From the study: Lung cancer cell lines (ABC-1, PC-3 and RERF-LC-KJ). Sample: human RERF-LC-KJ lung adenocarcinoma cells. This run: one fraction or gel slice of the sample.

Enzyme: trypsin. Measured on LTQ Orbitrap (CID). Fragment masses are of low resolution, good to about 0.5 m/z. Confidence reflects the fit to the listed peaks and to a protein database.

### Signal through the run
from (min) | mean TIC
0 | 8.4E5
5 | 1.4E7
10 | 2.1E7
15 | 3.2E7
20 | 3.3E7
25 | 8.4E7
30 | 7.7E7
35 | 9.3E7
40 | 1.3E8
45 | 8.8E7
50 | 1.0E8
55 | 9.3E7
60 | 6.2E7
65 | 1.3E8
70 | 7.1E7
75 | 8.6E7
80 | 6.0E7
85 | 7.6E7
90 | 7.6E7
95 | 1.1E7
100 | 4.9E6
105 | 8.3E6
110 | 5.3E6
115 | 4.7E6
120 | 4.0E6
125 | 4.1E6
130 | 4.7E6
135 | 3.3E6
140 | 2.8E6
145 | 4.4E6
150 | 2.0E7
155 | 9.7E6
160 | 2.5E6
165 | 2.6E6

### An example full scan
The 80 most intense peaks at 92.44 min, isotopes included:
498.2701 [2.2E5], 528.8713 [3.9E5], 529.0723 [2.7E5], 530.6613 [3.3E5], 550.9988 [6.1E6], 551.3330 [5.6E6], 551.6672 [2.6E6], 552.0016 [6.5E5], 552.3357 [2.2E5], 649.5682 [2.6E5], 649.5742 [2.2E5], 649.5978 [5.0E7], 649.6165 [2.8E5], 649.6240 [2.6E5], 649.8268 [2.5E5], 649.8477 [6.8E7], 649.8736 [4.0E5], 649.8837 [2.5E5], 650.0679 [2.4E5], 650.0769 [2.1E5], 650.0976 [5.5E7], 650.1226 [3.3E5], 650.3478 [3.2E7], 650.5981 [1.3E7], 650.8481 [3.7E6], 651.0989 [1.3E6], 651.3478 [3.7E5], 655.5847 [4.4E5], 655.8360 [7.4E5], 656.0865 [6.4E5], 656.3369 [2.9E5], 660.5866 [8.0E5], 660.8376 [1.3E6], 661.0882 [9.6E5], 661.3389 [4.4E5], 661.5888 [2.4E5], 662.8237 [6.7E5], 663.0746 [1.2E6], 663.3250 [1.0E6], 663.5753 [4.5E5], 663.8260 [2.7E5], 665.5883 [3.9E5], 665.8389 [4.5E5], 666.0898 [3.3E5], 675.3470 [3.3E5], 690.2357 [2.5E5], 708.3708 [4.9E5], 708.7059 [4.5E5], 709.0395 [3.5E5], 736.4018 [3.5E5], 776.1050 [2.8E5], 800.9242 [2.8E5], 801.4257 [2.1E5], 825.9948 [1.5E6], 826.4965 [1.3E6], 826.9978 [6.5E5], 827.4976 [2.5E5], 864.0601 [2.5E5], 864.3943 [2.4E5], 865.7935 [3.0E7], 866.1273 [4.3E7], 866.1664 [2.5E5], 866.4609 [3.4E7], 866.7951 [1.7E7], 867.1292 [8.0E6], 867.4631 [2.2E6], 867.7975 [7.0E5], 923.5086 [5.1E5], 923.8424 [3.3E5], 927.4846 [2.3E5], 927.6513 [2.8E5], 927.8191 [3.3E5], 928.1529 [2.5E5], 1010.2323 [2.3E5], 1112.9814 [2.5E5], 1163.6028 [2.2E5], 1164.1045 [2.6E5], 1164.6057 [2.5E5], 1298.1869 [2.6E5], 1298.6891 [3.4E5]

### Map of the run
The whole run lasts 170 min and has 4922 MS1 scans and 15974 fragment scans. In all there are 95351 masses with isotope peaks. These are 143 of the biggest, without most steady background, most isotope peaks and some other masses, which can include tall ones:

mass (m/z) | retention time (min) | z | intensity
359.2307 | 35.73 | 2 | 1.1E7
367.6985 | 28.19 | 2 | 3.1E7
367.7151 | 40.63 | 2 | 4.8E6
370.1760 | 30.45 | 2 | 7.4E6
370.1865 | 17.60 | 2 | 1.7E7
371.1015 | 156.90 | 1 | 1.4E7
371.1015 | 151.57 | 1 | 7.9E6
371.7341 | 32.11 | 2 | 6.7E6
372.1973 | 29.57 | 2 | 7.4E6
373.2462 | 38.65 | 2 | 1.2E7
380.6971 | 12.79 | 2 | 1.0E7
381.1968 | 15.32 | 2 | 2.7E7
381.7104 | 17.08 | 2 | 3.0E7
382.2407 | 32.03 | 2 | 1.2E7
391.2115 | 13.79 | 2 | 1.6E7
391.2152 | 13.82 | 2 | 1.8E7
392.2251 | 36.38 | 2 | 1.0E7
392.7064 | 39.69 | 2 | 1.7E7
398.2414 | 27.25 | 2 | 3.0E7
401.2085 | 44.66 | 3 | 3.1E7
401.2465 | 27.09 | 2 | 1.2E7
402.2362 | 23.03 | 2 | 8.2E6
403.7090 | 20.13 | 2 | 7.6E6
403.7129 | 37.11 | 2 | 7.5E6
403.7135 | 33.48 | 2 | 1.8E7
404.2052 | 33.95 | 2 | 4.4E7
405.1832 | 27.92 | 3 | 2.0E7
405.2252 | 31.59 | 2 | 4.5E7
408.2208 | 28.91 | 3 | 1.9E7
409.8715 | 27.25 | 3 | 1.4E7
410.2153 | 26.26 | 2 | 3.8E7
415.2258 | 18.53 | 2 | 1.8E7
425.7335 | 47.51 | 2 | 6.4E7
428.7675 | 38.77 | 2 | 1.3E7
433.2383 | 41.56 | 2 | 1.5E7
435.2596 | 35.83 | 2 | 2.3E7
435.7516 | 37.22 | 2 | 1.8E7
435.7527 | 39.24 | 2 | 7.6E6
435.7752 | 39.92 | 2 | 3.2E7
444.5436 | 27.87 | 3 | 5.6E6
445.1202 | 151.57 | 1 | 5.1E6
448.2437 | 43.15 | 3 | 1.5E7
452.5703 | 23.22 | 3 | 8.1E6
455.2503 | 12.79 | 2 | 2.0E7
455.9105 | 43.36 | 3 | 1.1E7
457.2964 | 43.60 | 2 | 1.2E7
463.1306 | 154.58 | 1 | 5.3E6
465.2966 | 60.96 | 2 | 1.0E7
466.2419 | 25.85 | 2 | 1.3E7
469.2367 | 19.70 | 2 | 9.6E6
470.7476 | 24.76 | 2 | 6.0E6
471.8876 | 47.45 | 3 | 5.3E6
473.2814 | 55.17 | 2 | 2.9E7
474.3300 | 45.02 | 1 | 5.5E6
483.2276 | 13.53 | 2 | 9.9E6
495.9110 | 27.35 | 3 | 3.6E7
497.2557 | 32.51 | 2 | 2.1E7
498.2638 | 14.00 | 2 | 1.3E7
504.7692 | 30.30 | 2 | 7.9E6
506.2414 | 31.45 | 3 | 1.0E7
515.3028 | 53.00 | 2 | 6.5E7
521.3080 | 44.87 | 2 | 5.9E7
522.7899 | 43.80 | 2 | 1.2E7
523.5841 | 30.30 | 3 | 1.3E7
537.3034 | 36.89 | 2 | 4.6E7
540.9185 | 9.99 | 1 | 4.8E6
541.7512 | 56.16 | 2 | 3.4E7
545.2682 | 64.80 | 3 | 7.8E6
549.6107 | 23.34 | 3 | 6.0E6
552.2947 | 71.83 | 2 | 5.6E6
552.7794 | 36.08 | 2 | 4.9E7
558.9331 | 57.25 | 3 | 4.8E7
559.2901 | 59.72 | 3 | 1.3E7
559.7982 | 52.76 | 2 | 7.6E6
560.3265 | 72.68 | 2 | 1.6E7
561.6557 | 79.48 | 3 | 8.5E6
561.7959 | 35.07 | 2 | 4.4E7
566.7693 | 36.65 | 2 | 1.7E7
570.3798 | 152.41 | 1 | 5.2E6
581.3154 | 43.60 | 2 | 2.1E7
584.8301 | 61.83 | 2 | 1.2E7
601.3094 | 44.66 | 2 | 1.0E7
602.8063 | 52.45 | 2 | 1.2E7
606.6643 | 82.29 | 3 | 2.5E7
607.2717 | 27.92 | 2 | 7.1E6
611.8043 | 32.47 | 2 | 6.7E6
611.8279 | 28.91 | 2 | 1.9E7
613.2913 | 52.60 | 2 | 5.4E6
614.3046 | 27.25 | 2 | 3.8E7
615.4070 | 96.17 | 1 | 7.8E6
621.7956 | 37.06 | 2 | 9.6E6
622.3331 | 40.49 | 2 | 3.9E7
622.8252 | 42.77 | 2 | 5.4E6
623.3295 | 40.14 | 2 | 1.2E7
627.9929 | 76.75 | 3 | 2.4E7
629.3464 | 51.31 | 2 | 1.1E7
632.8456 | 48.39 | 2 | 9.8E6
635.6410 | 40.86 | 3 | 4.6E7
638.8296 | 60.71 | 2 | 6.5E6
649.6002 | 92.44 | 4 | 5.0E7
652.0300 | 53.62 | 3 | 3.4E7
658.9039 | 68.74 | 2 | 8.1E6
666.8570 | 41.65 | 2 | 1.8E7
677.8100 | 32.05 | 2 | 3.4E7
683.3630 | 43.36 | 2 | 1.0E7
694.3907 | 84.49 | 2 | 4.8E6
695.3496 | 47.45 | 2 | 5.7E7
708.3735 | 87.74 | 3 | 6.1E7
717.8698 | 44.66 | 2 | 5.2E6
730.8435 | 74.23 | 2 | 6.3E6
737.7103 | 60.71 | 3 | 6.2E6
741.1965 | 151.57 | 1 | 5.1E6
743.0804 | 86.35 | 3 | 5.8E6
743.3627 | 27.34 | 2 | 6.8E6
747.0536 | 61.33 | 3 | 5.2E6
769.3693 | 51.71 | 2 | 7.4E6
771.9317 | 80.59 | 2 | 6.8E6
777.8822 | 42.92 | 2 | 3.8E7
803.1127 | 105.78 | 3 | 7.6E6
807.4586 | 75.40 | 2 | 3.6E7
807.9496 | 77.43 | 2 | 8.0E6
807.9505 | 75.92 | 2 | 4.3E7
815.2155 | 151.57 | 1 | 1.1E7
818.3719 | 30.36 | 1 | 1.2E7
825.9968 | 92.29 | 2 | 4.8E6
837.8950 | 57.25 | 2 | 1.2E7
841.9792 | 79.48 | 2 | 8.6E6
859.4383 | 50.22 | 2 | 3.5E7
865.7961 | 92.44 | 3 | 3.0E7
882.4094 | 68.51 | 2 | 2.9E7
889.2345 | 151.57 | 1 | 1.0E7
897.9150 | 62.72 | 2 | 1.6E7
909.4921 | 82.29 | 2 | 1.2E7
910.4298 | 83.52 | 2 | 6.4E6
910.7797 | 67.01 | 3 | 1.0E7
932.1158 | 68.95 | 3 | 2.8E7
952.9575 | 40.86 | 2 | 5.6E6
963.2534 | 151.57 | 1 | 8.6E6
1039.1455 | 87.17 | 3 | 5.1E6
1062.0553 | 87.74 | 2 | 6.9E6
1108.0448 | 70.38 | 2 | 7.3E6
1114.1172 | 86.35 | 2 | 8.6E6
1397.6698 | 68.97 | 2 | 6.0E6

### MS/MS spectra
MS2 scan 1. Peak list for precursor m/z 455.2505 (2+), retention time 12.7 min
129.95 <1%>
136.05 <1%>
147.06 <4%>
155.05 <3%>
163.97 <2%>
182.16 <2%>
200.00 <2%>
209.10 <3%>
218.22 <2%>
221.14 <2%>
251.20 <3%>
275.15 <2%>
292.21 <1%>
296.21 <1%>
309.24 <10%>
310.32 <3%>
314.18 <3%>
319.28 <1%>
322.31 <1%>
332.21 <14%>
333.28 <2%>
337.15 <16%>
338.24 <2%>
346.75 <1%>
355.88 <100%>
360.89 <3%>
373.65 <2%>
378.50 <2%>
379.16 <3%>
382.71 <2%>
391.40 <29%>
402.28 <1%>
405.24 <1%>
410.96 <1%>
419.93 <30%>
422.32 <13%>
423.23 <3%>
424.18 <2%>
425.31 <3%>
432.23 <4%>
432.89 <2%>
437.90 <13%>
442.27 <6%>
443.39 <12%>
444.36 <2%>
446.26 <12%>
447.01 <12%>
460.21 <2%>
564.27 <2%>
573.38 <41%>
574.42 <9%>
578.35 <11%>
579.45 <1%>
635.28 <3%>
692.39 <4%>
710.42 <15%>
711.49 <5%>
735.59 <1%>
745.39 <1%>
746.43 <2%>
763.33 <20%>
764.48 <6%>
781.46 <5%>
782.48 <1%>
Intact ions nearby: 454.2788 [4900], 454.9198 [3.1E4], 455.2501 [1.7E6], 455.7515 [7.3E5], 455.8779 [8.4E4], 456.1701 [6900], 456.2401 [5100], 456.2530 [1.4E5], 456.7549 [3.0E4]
Ranking: {"AGAHLQGGAK": "almost certain"}
Source protein: Glyceraldehyde-3-phosphate dehydrogenase (GAPDH, P04406)
Peak assignments: 355.88 [y7++], 573.38 [y6], 419.93 [y9++], 391.40 [y8++], 763.33 [b9], 337.15 [b4], 710.42 [y7], 332.21 [y4], 422.32 [a5], 446.26 [parent-H2O++], 578.35 [b6], 309.24 [a4], 574.42 [y6 M+1], 442.27 [y5-H2O], 781.46 [y8], 711.49 [y7 M+1], 692.39 [b8], 147.06 [y1], 432.23 [b5-H2O], 635.28 [b7], 314.18 [y4-H2O], 460.21 [y5], 218.22 [y2], 275.15 [y3], 182.16 [b3-H2O], 579.45 [b6 M+1], 782.48 [y8 M+1]

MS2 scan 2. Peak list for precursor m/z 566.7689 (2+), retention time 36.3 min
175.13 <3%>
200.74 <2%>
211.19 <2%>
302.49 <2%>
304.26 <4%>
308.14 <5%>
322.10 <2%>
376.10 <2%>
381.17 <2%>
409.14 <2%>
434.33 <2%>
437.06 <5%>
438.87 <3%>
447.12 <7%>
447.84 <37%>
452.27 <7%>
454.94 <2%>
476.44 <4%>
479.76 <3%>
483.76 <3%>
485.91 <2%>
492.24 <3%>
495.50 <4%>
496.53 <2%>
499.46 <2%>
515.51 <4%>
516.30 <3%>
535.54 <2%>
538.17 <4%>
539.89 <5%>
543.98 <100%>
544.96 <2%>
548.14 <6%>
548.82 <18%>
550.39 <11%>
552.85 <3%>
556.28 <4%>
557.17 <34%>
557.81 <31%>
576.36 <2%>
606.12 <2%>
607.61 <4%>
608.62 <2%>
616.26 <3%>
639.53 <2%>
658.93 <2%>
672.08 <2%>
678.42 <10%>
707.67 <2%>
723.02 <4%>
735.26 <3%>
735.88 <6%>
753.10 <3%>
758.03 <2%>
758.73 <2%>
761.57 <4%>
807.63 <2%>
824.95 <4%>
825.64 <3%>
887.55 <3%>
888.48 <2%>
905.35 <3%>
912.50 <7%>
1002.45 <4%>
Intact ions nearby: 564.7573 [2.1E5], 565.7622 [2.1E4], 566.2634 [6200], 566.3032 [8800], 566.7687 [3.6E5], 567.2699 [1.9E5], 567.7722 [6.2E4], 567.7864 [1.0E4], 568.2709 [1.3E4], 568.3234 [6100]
Ranking: {"GYSFTTTAER": "almost certain"}
Source protein: Actin, cytoplasmic 2 (ACTG1, P63261) (or a close relative)
Peak assignments: 447.84 [y8-H2O++], 557.81 [parent-H2O++], 678.42 [y6], 912.50 [y8], 308.14 [b3], 476.44 [y4], 304.26 [y2], 556.28 [b5], 175.13 [y1]

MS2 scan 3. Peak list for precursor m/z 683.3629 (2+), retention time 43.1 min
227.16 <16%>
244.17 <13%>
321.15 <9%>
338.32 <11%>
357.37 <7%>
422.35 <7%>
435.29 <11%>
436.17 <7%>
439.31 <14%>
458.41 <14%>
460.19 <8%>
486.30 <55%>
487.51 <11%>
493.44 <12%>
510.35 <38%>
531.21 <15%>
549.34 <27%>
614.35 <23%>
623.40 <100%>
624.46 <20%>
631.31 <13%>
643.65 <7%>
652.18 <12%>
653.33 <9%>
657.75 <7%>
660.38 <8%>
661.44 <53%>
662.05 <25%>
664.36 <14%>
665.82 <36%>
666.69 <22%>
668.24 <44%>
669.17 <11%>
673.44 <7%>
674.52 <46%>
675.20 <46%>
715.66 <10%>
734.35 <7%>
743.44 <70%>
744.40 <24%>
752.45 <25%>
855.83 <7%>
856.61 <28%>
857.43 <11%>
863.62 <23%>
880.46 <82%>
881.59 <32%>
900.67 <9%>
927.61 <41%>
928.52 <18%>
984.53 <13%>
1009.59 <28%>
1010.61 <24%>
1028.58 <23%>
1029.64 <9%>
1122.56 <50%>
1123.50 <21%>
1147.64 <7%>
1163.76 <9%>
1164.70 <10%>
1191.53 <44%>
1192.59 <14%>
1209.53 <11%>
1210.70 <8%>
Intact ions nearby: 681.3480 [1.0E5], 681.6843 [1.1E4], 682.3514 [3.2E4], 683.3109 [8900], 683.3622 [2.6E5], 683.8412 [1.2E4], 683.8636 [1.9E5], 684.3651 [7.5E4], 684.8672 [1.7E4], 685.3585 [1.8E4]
Ranking: {"SRLEQEIATYR": "almost certain"}
Source protein: Keratin, type I cytoskeletal 19 (KRT19, P08727) (or a close relative)
Peak assignments: 623.40 [y5], 880.46 [y7], 743.44 [b6], 486.30 [b4], 1122.56 [y9], 674.52 [parent-H2O++], 1191.53 [b10], 927.61 [b8], 510.35 [y4], 881.59 [y7 M+1], 856.61 [b7], 1009.59 [y8], 752.45 [y6], 744.40 [b6 M+1], 1028.58 [b9], 614.35 [b5], 1123.50 [y9 M+1], 624.46 [y5 M+1], 928.52 [b8 M+1], 227.16 [b2-NH3], 1192.59 [b10 M+1], 439.31 [y3], 458.41 [a4], 244.17 [b2], 857.43 [b7 M+1], 338.32 [y2], 1029.64 [b9 M+1], 321.15 [y2-NH3], 734.35 [y6-H2O], 357.37 [b3], 422.35 [y3-NH3]

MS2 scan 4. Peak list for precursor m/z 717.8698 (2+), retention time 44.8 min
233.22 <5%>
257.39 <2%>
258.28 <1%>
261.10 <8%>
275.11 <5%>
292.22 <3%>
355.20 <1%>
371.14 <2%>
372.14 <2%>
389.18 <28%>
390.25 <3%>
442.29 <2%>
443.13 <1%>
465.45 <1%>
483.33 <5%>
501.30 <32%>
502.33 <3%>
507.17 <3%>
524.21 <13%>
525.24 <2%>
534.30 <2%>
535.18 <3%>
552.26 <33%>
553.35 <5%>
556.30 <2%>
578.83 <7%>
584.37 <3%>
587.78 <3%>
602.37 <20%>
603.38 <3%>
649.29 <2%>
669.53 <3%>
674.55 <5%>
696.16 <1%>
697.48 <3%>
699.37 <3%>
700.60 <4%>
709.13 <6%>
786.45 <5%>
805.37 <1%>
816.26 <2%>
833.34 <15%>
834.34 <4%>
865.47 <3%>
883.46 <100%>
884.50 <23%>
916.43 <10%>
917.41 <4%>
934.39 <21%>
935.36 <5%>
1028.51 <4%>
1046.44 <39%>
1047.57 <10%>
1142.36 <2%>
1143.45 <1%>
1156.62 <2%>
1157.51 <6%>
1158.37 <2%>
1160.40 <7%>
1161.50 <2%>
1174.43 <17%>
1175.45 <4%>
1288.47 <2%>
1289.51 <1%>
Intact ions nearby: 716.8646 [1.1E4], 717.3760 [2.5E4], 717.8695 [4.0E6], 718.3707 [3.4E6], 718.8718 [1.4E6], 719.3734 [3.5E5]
Ranking: {"PYQYPALTPEQK": "almost certain"}
Source protein: Fructose-bisphosphate aldolase A (ALDOA, P04075)
Peak assignments: 883.46 [y8], 1046.44 [y9], 552.26 [b4], 501.30 [y4], 389.18 [b3], 884.50 [y8 M+1], 934.39 [b8], 602.37 [y5], 1174.43 [y10], 833.34 [b7], 524.21 [a4], 1047.57 [y9 M+1], 916.43 [b8-H2O], 261.10 [b2], 1160.40 [b10], 1157.51 [y10-NH3], 233.22 [a2], 553.35 [b4 M+1], 786.45 [y7], 483.33 [y4-H2O], 935.36 [b8 M+1], 275.11 [y2], 1175.45 [y10 M+1], 834.34 [b7 M+1], 1028.51 [y9-H2O], 502.33 [y4 M+1], 865.47 [y8-H2O], 535.18 [b4-NH3], 584.37 [y5-H2O], 697.48 [y6-H2O], 390.25 [b3 M+1], 669.53 [y11++], 587.78 [y10++], 603.38 [y5 M+1], 1156.62 [y10-H2O], 371.14 [b3-H2O], 1161.50 [b10 M+1], 1158.37 [y10-NH3 M+1]

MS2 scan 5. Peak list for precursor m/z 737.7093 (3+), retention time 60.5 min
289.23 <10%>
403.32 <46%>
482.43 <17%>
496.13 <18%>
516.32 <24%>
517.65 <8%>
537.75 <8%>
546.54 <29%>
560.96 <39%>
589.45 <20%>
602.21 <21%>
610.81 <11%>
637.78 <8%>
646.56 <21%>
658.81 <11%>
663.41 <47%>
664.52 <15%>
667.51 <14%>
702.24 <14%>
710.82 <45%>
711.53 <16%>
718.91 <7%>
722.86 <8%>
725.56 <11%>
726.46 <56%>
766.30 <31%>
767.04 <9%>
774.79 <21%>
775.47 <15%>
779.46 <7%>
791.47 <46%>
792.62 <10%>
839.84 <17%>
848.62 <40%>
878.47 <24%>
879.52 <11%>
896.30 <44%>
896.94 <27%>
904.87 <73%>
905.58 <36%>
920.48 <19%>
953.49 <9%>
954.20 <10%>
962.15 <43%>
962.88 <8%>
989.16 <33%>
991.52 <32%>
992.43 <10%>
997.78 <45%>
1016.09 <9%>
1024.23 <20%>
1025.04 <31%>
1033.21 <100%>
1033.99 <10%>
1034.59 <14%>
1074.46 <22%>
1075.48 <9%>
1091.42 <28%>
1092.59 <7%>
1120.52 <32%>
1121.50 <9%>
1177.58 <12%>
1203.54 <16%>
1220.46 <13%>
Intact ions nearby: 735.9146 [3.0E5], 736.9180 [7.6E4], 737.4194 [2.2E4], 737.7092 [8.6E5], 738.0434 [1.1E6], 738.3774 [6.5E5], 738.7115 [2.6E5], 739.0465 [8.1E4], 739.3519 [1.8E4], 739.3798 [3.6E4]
Ranking: {"LGEHNIDVLEGNEQFINAAK": "almost certain"}
Source protein: Trypsin (P00761, Sus scrofa), a common contaminant
Peak assignments: 1033.21 [b19++], 904.87 [b16++], 663.41 [y6], 403.32 [y4], 791.47 [y7], 997.78 [b18++], 710.82 [b13++], 962.15 [b17++], 848.62 [b15++], 560.96 [b10++], 991.52 [b9], 1120.52 [b10], 546.54 [y10++], 1091.42 [y10], 878.47 [b8], 516.32 [y5], 646.56 [b12++], 774.79 [b14++ or y14++], 589.45 [b11++], 1024.23 [b19-H2O++], 920.48 [y8], 1203.54 [y11-NH3], 664.52 [y6 M+1], 667.51 [y12++], 1034.59 [y9], 1220.46 [y11], 1177.58 [b11], 879.52 [b8 M+1], 610.81 [y11++], 992.43 [b9 M+1], 792.62 [y7 M+1], 289.23 [y3], 1121.50 [b10 M+1], 517.65 [y9++], 779.46 [b7], 1092.59 [y10 M+1]

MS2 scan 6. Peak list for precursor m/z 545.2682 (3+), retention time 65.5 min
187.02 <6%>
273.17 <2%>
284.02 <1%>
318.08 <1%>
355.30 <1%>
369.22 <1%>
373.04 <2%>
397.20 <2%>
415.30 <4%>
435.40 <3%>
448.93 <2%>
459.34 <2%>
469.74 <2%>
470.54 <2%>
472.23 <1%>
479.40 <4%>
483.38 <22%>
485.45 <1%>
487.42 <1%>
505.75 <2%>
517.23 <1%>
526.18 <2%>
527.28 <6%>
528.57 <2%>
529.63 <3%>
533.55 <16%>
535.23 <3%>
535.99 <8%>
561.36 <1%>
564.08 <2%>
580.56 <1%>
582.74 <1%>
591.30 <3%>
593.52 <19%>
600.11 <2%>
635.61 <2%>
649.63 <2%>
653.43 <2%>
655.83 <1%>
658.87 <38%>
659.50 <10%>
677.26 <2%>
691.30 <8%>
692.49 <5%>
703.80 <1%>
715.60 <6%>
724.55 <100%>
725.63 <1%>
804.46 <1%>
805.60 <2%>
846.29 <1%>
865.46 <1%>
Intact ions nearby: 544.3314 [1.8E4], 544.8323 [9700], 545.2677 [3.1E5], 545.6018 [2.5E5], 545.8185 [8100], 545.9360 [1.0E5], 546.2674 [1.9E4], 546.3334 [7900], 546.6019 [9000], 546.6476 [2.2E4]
Ranking: {"GEMMDLQHGSLFLR": "almost certain"}
Source protein: L-lactate dehydrogenase A chain (LDHA, P00338)
Peak assignments: 724.55 [y12++], 658.87 [y11++], 483.38 [y12+++], 593.52 [y10++], 535.99 [y9++], 187.02 [b2], 415.30 [y7++], 479.40 [y8++], 435.40 [y3], 591.30 [b11-H2O++], 677.26 [b6]

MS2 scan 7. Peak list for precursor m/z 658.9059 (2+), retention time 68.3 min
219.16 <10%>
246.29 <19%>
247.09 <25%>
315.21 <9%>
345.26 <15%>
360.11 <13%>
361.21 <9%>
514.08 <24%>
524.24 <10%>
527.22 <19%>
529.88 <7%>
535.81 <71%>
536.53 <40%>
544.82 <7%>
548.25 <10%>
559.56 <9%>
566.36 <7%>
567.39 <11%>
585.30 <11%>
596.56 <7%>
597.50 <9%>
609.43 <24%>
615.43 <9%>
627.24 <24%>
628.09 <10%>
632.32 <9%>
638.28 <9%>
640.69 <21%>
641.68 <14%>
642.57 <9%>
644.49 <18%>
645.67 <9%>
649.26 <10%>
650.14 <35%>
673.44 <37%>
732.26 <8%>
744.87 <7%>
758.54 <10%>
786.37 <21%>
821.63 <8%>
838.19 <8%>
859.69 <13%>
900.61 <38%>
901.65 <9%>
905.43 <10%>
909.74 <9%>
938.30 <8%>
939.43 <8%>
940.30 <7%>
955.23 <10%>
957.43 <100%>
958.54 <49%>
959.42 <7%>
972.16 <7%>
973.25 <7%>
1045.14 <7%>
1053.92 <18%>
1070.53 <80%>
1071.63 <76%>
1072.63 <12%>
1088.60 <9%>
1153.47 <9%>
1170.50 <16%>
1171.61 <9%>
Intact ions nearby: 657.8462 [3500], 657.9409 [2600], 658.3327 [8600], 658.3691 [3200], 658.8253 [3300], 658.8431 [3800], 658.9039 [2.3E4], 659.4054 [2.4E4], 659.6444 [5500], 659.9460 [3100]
Ranking: {"VFIGNLNTLVVK": "almost certain"}
Source protein: Heterogeneous nuclear ribonucleoproteins C1/C2 (HNRNPC, P07910) (or a close relative)
Peak assignments: 957.43 [y9], 1070.53 [y10], 535.81 [y10++], 958.54 [y9 M+1], 900.61 [y8], 673.44 [y6], 650.14 [parent-H2O++], 247.09 [b2], 609.43 [y11++], 786.37 [y7], 246.29 [y2], 644.49 [b6], 1170.50 [b11], 345.26 [y3], 360.11 [b3], 219.16 [a2], 758.54 [b7], 901.65 [y8 M+1], 1171.61 [b11 M+1], 559.56 [y5], 645.67 [b6 M+1], 939.43 [y9-H2O]

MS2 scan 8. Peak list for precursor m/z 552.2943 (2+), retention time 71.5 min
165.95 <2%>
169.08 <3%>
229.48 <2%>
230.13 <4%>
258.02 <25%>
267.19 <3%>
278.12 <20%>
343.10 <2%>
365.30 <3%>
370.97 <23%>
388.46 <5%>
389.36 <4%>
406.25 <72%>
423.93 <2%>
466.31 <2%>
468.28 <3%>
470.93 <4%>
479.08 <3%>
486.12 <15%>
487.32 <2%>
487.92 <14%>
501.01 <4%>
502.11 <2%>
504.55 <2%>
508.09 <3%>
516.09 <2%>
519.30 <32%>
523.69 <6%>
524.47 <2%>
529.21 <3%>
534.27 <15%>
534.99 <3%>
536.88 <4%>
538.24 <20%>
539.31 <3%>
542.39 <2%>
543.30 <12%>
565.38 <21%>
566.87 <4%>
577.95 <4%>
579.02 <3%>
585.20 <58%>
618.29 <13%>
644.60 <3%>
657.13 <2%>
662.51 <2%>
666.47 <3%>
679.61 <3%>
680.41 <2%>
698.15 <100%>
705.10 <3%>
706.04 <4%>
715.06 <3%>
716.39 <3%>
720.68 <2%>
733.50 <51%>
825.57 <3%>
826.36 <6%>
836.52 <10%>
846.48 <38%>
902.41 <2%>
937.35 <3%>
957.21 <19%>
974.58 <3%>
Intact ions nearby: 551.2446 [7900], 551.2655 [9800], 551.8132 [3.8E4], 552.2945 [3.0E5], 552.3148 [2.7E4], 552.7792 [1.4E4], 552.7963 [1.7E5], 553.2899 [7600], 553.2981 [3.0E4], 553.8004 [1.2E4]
Ranking: {"[Acetyl]-SGALDVLQMK": "almost certain"}
Source protein: Small ribosomal subunit protein uS2 (RPSA, P08865) (or a close relative)
Peak assignments: 698.15 [b7], 406.25 [y3], 585.20 [b6], 733.50 [y6], 846.48 [y7], 519.30 [y4], 258.02 [b3], 370.97 [b4], 278.12 [y2], 957.21 [b9], 486.12 [b5], 487.92 [y9++], 618.29 [y5], 543.30 [parent-H2O++], 826.36 [b8], 230.13 [a3], 468.28 [b5-H2O], 716.39 [y6-NH3], 169.08 [b2-H2O], 974.58 [y9], 343.10 [a4]

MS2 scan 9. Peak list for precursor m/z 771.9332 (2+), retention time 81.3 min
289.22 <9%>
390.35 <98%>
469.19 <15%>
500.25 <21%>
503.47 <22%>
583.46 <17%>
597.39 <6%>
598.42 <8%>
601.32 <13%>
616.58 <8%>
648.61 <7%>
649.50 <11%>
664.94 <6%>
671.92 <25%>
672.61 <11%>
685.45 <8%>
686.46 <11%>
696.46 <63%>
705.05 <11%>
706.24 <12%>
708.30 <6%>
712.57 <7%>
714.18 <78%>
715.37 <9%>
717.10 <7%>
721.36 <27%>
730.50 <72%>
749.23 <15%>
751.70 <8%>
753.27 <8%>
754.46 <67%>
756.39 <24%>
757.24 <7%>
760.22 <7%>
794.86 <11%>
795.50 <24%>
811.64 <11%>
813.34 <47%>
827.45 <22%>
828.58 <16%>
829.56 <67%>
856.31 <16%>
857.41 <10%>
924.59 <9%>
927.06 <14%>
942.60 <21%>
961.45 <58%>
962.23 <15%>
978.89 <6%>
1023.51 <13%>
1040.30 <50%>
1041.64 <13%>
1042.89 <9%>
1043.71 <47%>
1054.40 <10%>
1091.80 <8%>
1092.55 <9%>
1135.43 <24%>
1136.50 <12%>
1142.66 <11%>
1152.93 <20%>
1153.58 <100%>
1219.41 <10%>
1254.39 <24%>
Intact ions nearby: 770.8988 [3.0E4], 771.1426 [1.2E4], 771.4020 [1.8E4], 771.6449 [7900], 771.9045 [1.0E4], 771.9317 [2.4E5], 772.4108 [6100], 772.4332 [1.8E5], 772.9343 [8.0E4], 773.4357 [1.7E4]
Ranking: {"GVDEVTIVNILTNR": "almost certain"}
Source protein: Annexin A2 (ANXA2, P07355)
Peak assignments: 1153.58 [b11], 390.35 [y3], 714.18 [b7], 730.50 [y6], 829.56 [y7], 696.46 [b7-H2O], 813.34 [b8], 1043.71 [y9], 795.50 [b8-H2O], 503.47 [y4], 942.60 [y8], 500.25 [b5], 583.46 [b6-H2O], 1023.51 [b10-NH3], 601.32 [b6], 1142.66 [y10], 715.37 [b7 M+1], 289.22 [y2], 924.59 [y8-H2O], 616.58 [y5], 598.42 [y5-H2O], 712.57 [y6-H2O]

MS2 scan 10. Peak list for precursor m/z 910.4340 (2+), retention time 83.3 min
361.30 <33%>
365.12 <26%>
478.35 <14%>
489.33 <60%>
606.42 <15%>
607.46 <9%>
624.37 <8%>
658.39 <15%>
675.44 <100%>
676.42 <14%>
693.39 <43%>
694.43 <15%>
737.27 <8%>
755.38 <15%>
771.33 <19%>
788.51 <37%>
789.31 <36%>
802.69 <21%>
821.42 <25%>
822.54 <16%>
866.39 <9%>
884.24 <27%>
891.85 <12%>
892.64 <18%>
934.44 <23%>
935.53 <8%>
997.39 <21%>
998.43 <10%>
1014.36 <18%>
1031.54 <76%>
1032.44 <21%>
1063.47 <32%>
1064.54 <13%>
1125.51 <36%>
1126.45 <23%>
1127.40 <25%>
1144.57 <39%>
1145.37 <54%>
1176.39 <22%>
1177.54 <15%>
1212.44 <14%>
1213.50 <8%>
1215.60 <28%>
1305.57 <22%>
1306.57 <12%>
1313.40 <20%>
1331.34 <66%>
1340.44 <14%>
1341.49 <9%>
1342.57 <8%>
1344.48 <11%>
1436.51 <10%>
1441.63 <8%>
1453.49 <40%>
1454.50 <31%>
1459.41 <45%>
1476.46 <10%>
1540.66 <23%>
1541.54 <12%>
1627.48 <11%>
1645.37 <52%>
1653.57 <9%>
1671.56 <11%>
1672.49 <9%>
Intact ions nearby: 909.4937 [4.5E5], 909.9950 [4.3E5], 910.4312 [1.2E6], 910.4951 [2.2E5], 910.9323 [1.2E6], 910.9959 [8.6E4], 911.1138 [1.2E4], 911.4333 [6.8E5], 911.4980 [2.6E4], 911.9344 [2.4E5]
Ranking: {"MTDQEAIQDLWQWR": "almost certain"}
Source protein: Nucleophosmin (NPM1, P06748)
Peak assignments: 675.44 [y4], 1031.54 [y7], 1331.34 [b11], 489.33 [y3], 1145.37 [b10], 1459.41 [b12], 1144.57 [y8], 788.51 [y5], 361.30 [y2], 1215.60 [y9], 1127.40 [b10-H2O or y8-NH3], 771.33 [b7-H2O or y5-NH3], 1014.36 [b9-H2O or y7-NH3], 658.39 [y4-NH3 or b6-H2O], 1344.48 [y10], 737.27 [y11++], 1441.63 [b12-H2O]

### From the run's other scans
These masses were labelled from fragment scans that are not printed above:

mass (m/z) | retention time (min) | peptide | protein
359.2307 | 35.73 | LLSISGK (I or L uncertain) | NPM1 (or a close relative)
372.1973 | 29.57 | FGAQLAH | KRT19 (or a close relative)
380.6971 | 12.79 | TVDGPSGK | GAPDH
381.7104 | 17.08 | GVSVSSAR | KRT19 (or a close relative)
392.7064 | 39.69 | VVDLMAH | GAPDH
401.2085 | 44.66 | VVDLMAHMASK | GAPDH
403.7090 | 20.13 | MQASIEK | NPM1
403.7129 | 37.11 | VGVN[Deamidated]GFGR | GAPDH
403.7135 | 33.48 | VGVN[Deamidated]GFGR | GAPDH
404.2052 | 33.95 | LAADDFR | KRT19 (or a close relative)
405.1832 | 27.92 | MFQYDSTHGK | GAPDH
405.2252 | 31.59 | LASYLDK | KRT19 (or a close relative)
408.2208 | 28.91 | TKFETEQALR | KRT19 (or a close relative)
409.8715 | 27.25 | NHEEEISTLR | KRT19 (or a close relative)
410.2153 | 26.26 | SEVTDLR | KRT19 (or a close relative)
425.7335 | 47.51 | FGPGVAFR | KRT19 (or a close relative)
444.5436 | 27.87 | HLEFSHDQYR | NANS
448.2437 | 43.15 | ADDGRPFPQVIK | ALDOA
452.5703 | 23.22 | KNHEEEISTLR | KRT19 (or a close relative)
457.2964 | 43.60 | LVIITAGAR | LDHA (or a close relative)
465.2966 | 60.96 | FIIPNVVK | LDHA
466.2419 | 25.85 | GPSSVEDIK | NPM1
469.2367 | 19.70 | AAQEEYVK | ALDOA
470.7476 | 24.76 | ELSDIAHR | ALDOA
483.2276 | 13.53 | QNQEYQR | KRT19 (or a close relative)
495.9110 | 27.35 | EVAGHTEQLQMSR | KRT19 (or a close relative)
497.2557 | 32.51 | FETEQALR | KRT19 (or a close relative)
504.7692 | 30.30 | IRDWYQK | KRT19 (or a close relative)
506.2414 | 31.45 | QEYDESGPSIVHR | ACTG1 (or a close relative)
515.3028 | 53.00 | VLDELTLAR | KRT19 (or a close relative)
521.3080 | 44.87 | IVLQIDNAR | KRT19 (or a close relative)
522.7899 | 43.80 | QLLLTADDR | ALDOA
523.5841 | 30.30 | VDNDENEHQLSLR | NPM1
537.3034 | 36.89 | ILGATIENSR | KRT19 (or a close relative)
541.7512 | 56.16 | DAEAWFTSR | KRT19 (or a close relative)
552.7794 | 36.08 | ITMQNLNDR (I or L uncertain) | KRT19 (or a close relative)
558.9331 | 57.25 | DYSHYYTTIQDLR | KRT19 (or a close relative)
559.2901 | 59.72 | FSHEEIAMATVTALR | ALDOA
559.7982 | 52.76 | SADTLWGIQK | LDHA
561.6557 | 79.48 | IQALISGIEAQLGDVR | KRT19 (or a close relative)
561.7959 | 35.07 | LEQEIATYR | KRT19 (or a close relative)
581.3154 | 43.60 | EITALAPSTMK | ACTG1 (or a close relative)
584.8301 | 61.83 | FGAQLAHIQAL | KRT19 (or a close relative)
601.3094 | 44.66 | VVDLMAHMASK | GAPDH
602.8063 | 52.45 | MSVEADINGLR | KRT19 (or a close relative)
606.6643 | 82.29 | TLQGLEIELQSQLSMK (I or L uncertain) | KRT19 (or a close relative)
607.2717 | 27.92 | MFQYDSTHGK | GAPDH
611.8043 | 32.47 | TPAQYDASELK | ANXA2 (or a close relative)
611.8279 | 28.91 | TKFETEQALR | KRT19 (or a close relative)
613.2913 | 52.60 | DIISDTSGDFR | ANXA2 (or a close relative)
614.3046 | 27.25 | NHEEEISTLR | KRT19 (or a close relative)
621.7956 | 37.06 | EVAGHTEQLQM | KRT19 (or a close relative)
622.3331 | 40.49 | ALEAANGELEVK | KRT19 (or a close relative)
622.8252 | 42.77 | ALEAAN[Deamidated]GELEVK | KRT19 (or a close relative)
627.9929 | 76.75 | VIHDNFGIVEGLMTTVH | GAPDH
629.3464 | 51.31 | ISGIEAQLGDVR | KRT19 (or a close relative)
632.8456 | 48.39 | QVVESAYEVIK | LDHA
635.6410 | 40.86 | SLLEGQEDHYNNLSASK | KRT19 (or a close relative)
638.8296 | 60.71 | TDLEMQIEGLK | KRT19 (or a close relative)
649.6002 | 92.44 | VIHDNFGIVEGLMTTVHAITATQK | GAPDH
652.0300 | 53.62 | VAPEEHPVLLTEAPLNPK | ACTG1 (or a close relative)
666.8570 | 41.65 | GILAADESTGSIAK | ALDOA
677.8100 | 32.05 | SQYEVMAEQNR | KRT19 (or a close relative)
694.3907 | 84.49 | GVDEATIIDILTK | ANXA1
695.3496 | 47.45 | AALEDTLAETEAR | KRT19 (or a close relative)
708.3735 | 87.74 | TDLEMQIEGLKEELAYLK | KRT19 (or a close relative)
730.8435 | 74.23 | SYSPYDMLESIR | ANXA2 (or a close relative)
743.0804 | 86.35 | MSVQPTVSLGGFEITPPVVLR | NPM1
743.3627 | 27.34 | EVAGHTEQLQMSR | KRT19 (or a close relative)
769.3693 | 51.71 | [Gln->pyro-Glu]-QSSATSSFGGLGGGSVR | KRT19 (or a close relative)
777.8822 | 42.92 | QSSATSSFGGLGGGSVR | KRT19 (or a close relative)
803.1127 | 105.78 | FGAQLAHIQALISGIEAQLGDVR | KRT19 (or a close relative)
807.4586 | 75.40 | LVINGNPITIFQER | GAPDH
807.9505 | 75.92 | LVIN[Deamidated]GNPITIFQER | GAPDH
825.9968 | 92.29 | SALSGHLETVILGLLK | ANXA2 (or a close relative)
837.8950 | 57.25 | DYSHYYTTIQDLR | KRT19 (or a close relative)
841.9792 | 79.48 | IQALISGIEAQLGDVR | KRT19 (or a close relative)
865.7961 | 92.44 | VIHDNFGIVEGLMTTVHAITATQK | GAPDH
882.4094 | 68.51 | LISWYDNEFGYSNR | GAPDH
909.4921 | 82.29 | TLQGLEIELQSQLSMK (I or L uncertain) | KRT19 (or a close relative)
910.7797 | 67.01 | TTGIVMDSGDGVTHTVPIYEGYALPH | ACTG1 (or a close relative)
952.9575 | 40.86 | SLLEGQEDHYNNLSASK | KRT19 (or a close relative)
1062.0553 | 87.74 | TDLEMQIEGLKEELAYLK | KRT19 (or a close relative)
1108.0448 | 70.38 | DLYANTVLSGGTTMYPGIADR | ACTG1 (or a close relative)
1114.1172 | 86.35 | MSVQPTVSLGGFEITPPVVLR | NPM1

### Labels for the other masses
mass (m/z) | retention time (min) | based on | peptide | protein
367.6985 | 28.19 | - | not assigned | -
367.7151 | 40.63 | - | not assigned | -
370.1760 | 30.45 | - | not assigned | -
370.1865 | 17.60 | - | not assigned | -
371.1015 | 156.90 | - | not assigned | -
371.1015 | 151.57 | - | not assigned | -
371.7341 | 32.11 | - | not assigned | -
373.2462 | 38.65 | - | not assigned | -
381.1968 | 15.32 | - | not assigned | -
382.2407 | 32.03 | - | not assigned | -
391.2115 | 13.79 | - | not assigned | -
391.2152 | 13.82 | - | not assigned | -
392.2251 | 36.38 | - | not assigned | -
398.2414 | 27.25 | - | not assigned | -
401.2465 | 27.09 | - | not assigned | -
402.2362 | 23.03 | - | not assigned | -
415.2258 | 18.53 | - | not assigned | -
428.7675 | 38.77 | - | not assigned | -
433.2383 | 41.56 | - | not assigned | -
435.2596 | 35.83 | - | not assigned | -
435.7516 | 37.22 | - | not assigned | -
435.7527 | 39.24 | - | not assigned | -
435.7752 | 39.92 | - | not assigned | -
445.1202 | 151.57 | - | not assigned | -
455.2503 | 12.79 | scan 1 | AGAHLQGGAK | GAPDH
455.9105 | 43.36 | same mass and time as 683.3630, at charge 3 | SRLEQEIATYR | KRT19 (or a close relative)
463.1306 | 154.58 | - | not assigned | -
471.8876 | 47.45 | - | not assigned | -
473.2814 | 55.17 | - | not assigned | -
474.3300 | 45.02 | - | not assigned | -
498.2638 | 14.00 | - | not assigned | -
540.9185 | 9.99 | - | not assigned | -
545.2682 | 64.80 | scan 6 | GEMMDLQHGSLFLR | LDHA
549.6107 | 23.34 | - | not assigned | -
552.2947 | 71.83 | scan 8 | [Acetyl]-SGALDVLQMK | RPSA (or a close relative)
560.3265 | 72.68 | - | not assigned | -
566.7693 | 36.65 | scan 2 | GYSFTTTAER | ACTG1 (or a close relative)
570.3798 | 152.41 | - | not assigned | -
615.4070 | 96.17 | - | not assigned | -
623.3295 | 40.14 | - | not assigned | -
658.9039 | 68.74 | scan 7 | VFIGNLNTLVVK | HNRNPC (or a close relative)
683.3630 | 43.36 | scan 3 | SRLEQEIATYR | KRT19 (or a close relative)
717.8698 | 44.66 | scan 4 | PYQYPALTPEQK | ALDOA
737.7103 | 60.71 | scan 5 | LGEHNIDVLEGNEQFINAAK | Trypsin (P00761) of Sus scrofa, a contaminant
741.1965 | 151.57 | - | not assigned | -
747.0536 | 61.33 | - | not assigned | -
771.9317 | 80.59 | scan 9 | GVDEVTIVNILTNR | ANXA2
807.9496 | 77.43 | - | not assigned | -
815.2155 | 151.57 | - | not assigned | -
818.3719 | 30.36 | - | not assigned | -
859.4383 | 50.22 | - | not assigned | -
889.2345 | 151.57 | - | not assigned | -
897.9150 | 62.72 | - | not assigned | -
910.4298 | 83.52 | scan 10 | MTDQEAIQDLWQWR | NPM1
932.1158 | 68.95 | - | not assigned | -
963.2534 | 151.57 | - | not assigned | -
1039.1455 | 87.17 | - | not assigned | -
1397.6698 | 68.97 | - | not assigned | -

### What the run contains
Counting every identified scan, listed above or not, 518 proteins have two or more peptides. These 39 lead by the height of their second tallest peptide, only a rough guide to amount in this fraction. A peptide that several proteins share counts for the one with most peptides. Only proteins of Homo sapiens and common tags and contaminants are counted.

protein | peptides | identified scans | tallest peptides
Keratin, type I cytoskeletal 19 (KRT19, P08727) | 75 | 1273 | 6.5E7 6.4E7 6.1E7
Glyceraldehyde-3-phosphate dehydrogenase (GAPDH, P04406) | 53 | 433 | 5.0E7 4.3E7 3.8E7
Actin, cytoplasmic 2 (ACTG1, P63261) | 30 | 343 | 3.4E7 2.1E7 1.9E7
Fructose-bisphosphate aldolase A (ALDOA, P04075) | 29 | 146 | 2.0E7 1.8E7 1.5E7
Nucleophosmin (NPM1, P06748) | 16 | 78 | 1.3E7 1.3E7 1.3E7
L-lactate dehydrogenase A chain (LDHA, P00338) | 24 | 106 | 1.2E7 1.0E7 9.8E6
Annexin A2 (ANXA2, P07355) | 24 | 74 | 1.9E7 6.8E6 6.7E6
Trypsin (P00761, Sus scrofa), a common contaminant | 6 | 41 | 1.9E7 6.2E6 2.9E6
Heterogeneous nuclear ribonucleoproteins C1/C2 (HNRNPC, P07910) | 22 | 47 | 8.1E6 4.5E6 4.0E6
Small ribosomal subunit protein uS2 (RPSA, P08865) | 17 | 35 | 5.6E6 4.3E6 4.1E6
Annexin A1 (ANXA1, P04083) | 15 | 37 | 4.8E6 4.2E6 2.8E6
N-acetylneuraminate-9-phosphate synthase (NANS, Q9NR45) | 16 | 40 | 5.6E6 4.0E6 3.9E6
Heterogeneous nuclear ribonucleoproteins A2/B1 (HNRNPA2B1, P22626) | 20 | 39 | 4.1E6 3.7E6 2.9E6
Phosphoglycerate kinase 1 (PGK1, P00558) | 20 | 40 | 3.4E6 3.3E6 3.0E6
Elongation factor 1-alpha 1 (EEF1A1, P68104) (or a close relative) | 17 | 39 | 3.6E6 3.2E6 1.9E6
Hepatoma-derived growth factor (HDGF, P51858) | 20 | 30 | 3.6E6 2.8E6 1.1E6
Keratin, type II cytoskeletal 8 (KRT8, P05787) | 32 | 58 | 3.6E6 2.7E6 2.6E6
N(G),N(G)-dimethylarginine dimethylaminohydrolase 1 (DDAH1, O94760) | 18 | 29 | 3.2E6 2.4E6 2.2E6
Elongation factor 1-delta (EEF1D, P29692) | 12 | 19 | 3.5E6 2.4E6 1.7E6
Medium-chain specific acyl-CoA dehydrogenase, mitochondrial (ACADM, P11310) | 19 | 23 | 2.4E6 2.3E6 2.0E6
Malate dehydrogenase, mitochondrial (MDH2, P40926) | 16 | 29 | 2.1E6 2.1E6 1.5E6
Farnesyl pyrophosphate synthase (FDPS, P14324) | 10 | 15 | 2.8E6 2.1E6 2.1E6
Keratin, type I cytoskeletal 18 (KRT18, P05783) | 27 | 71 | 3.9E6 2.0E6 1.9E6
Heterogeneous nuclear ribonucleoprotein A3 (HNRNPA3, P51991) | 16 | 25 | 2.4E6 2.0E6 1.9E6
Mitogen-activated protein kinase 1 (MAPK1, P28482) | 17 | 28 | 2.8E6 1.9E6 1.5E6
Heterogeneous nuclear ribonucleoprotein A/B (HNRNPAB, Q99729) | 10 | 16 | 2.1E6 1.9E6 1.2E6
Protein SET (SET, Q01105) | 7 | 9 | 3.4E6 1.8E6 1.7E6
Transaldolase (TALDO1, P37837) | 18 | 31 | 3.4E6 1.7E6 1.7E6
Poly(rC)-binding protein 1 (PCBP1, Q15365) | 18 | 35 | 4.6E6 1.6E6 1.5E6
Heterogeneous nuclear ribonucleoprotein A1 (HNRNPA1, P09651) | 11 | 19 | 2.2E6 1.6E6 1.2E6
Serine-threonine kinase receptor-associated protein (STRAP, Q9Y3F4) | 12 | 18 | 2.0E6 1.6E6 1.1E6
Heterogeneous nuclear ribonucleoprotein D0 (HNRNPD, Q14103) | 11 | 17 | 1.7E6 1.5E6 1.4E6
Large ribosomal subunit protein uL10 (RPLP0, P05388) | 12 | 16 | 1.9E6 1.5E6 1.4E6
Crk-like protein (CRKL, P46109) | 16 | 24 | 1.8E6 1.3E6 9.5E5
Calponin-3 (CNN3, Q15417) | 16 | 22 | 1.7E6 1.2E6 1.1E6
Aspartate aminotransferase, mitochondrial (GOT2, P00505) | 15 | 17 | 1.7E6 1.2E6 8.4E5
Eukaryotic translation initiation factor 2 subunit 1 (EIF2S1, P05198) | 13 | 17 | 1.2E6 1.1E6 1.1E6
Keratin, type II cytoskeletal 7 (KRT7, P08729) | 17 | 20 | 1.2E6 1.0E6 8.5E5
Acetyl-CoA acetyltransferase, cytosolic (ACAT2, Q9BWD1) | 14 | 15 | 1.4E6 1.0E6 9.2E5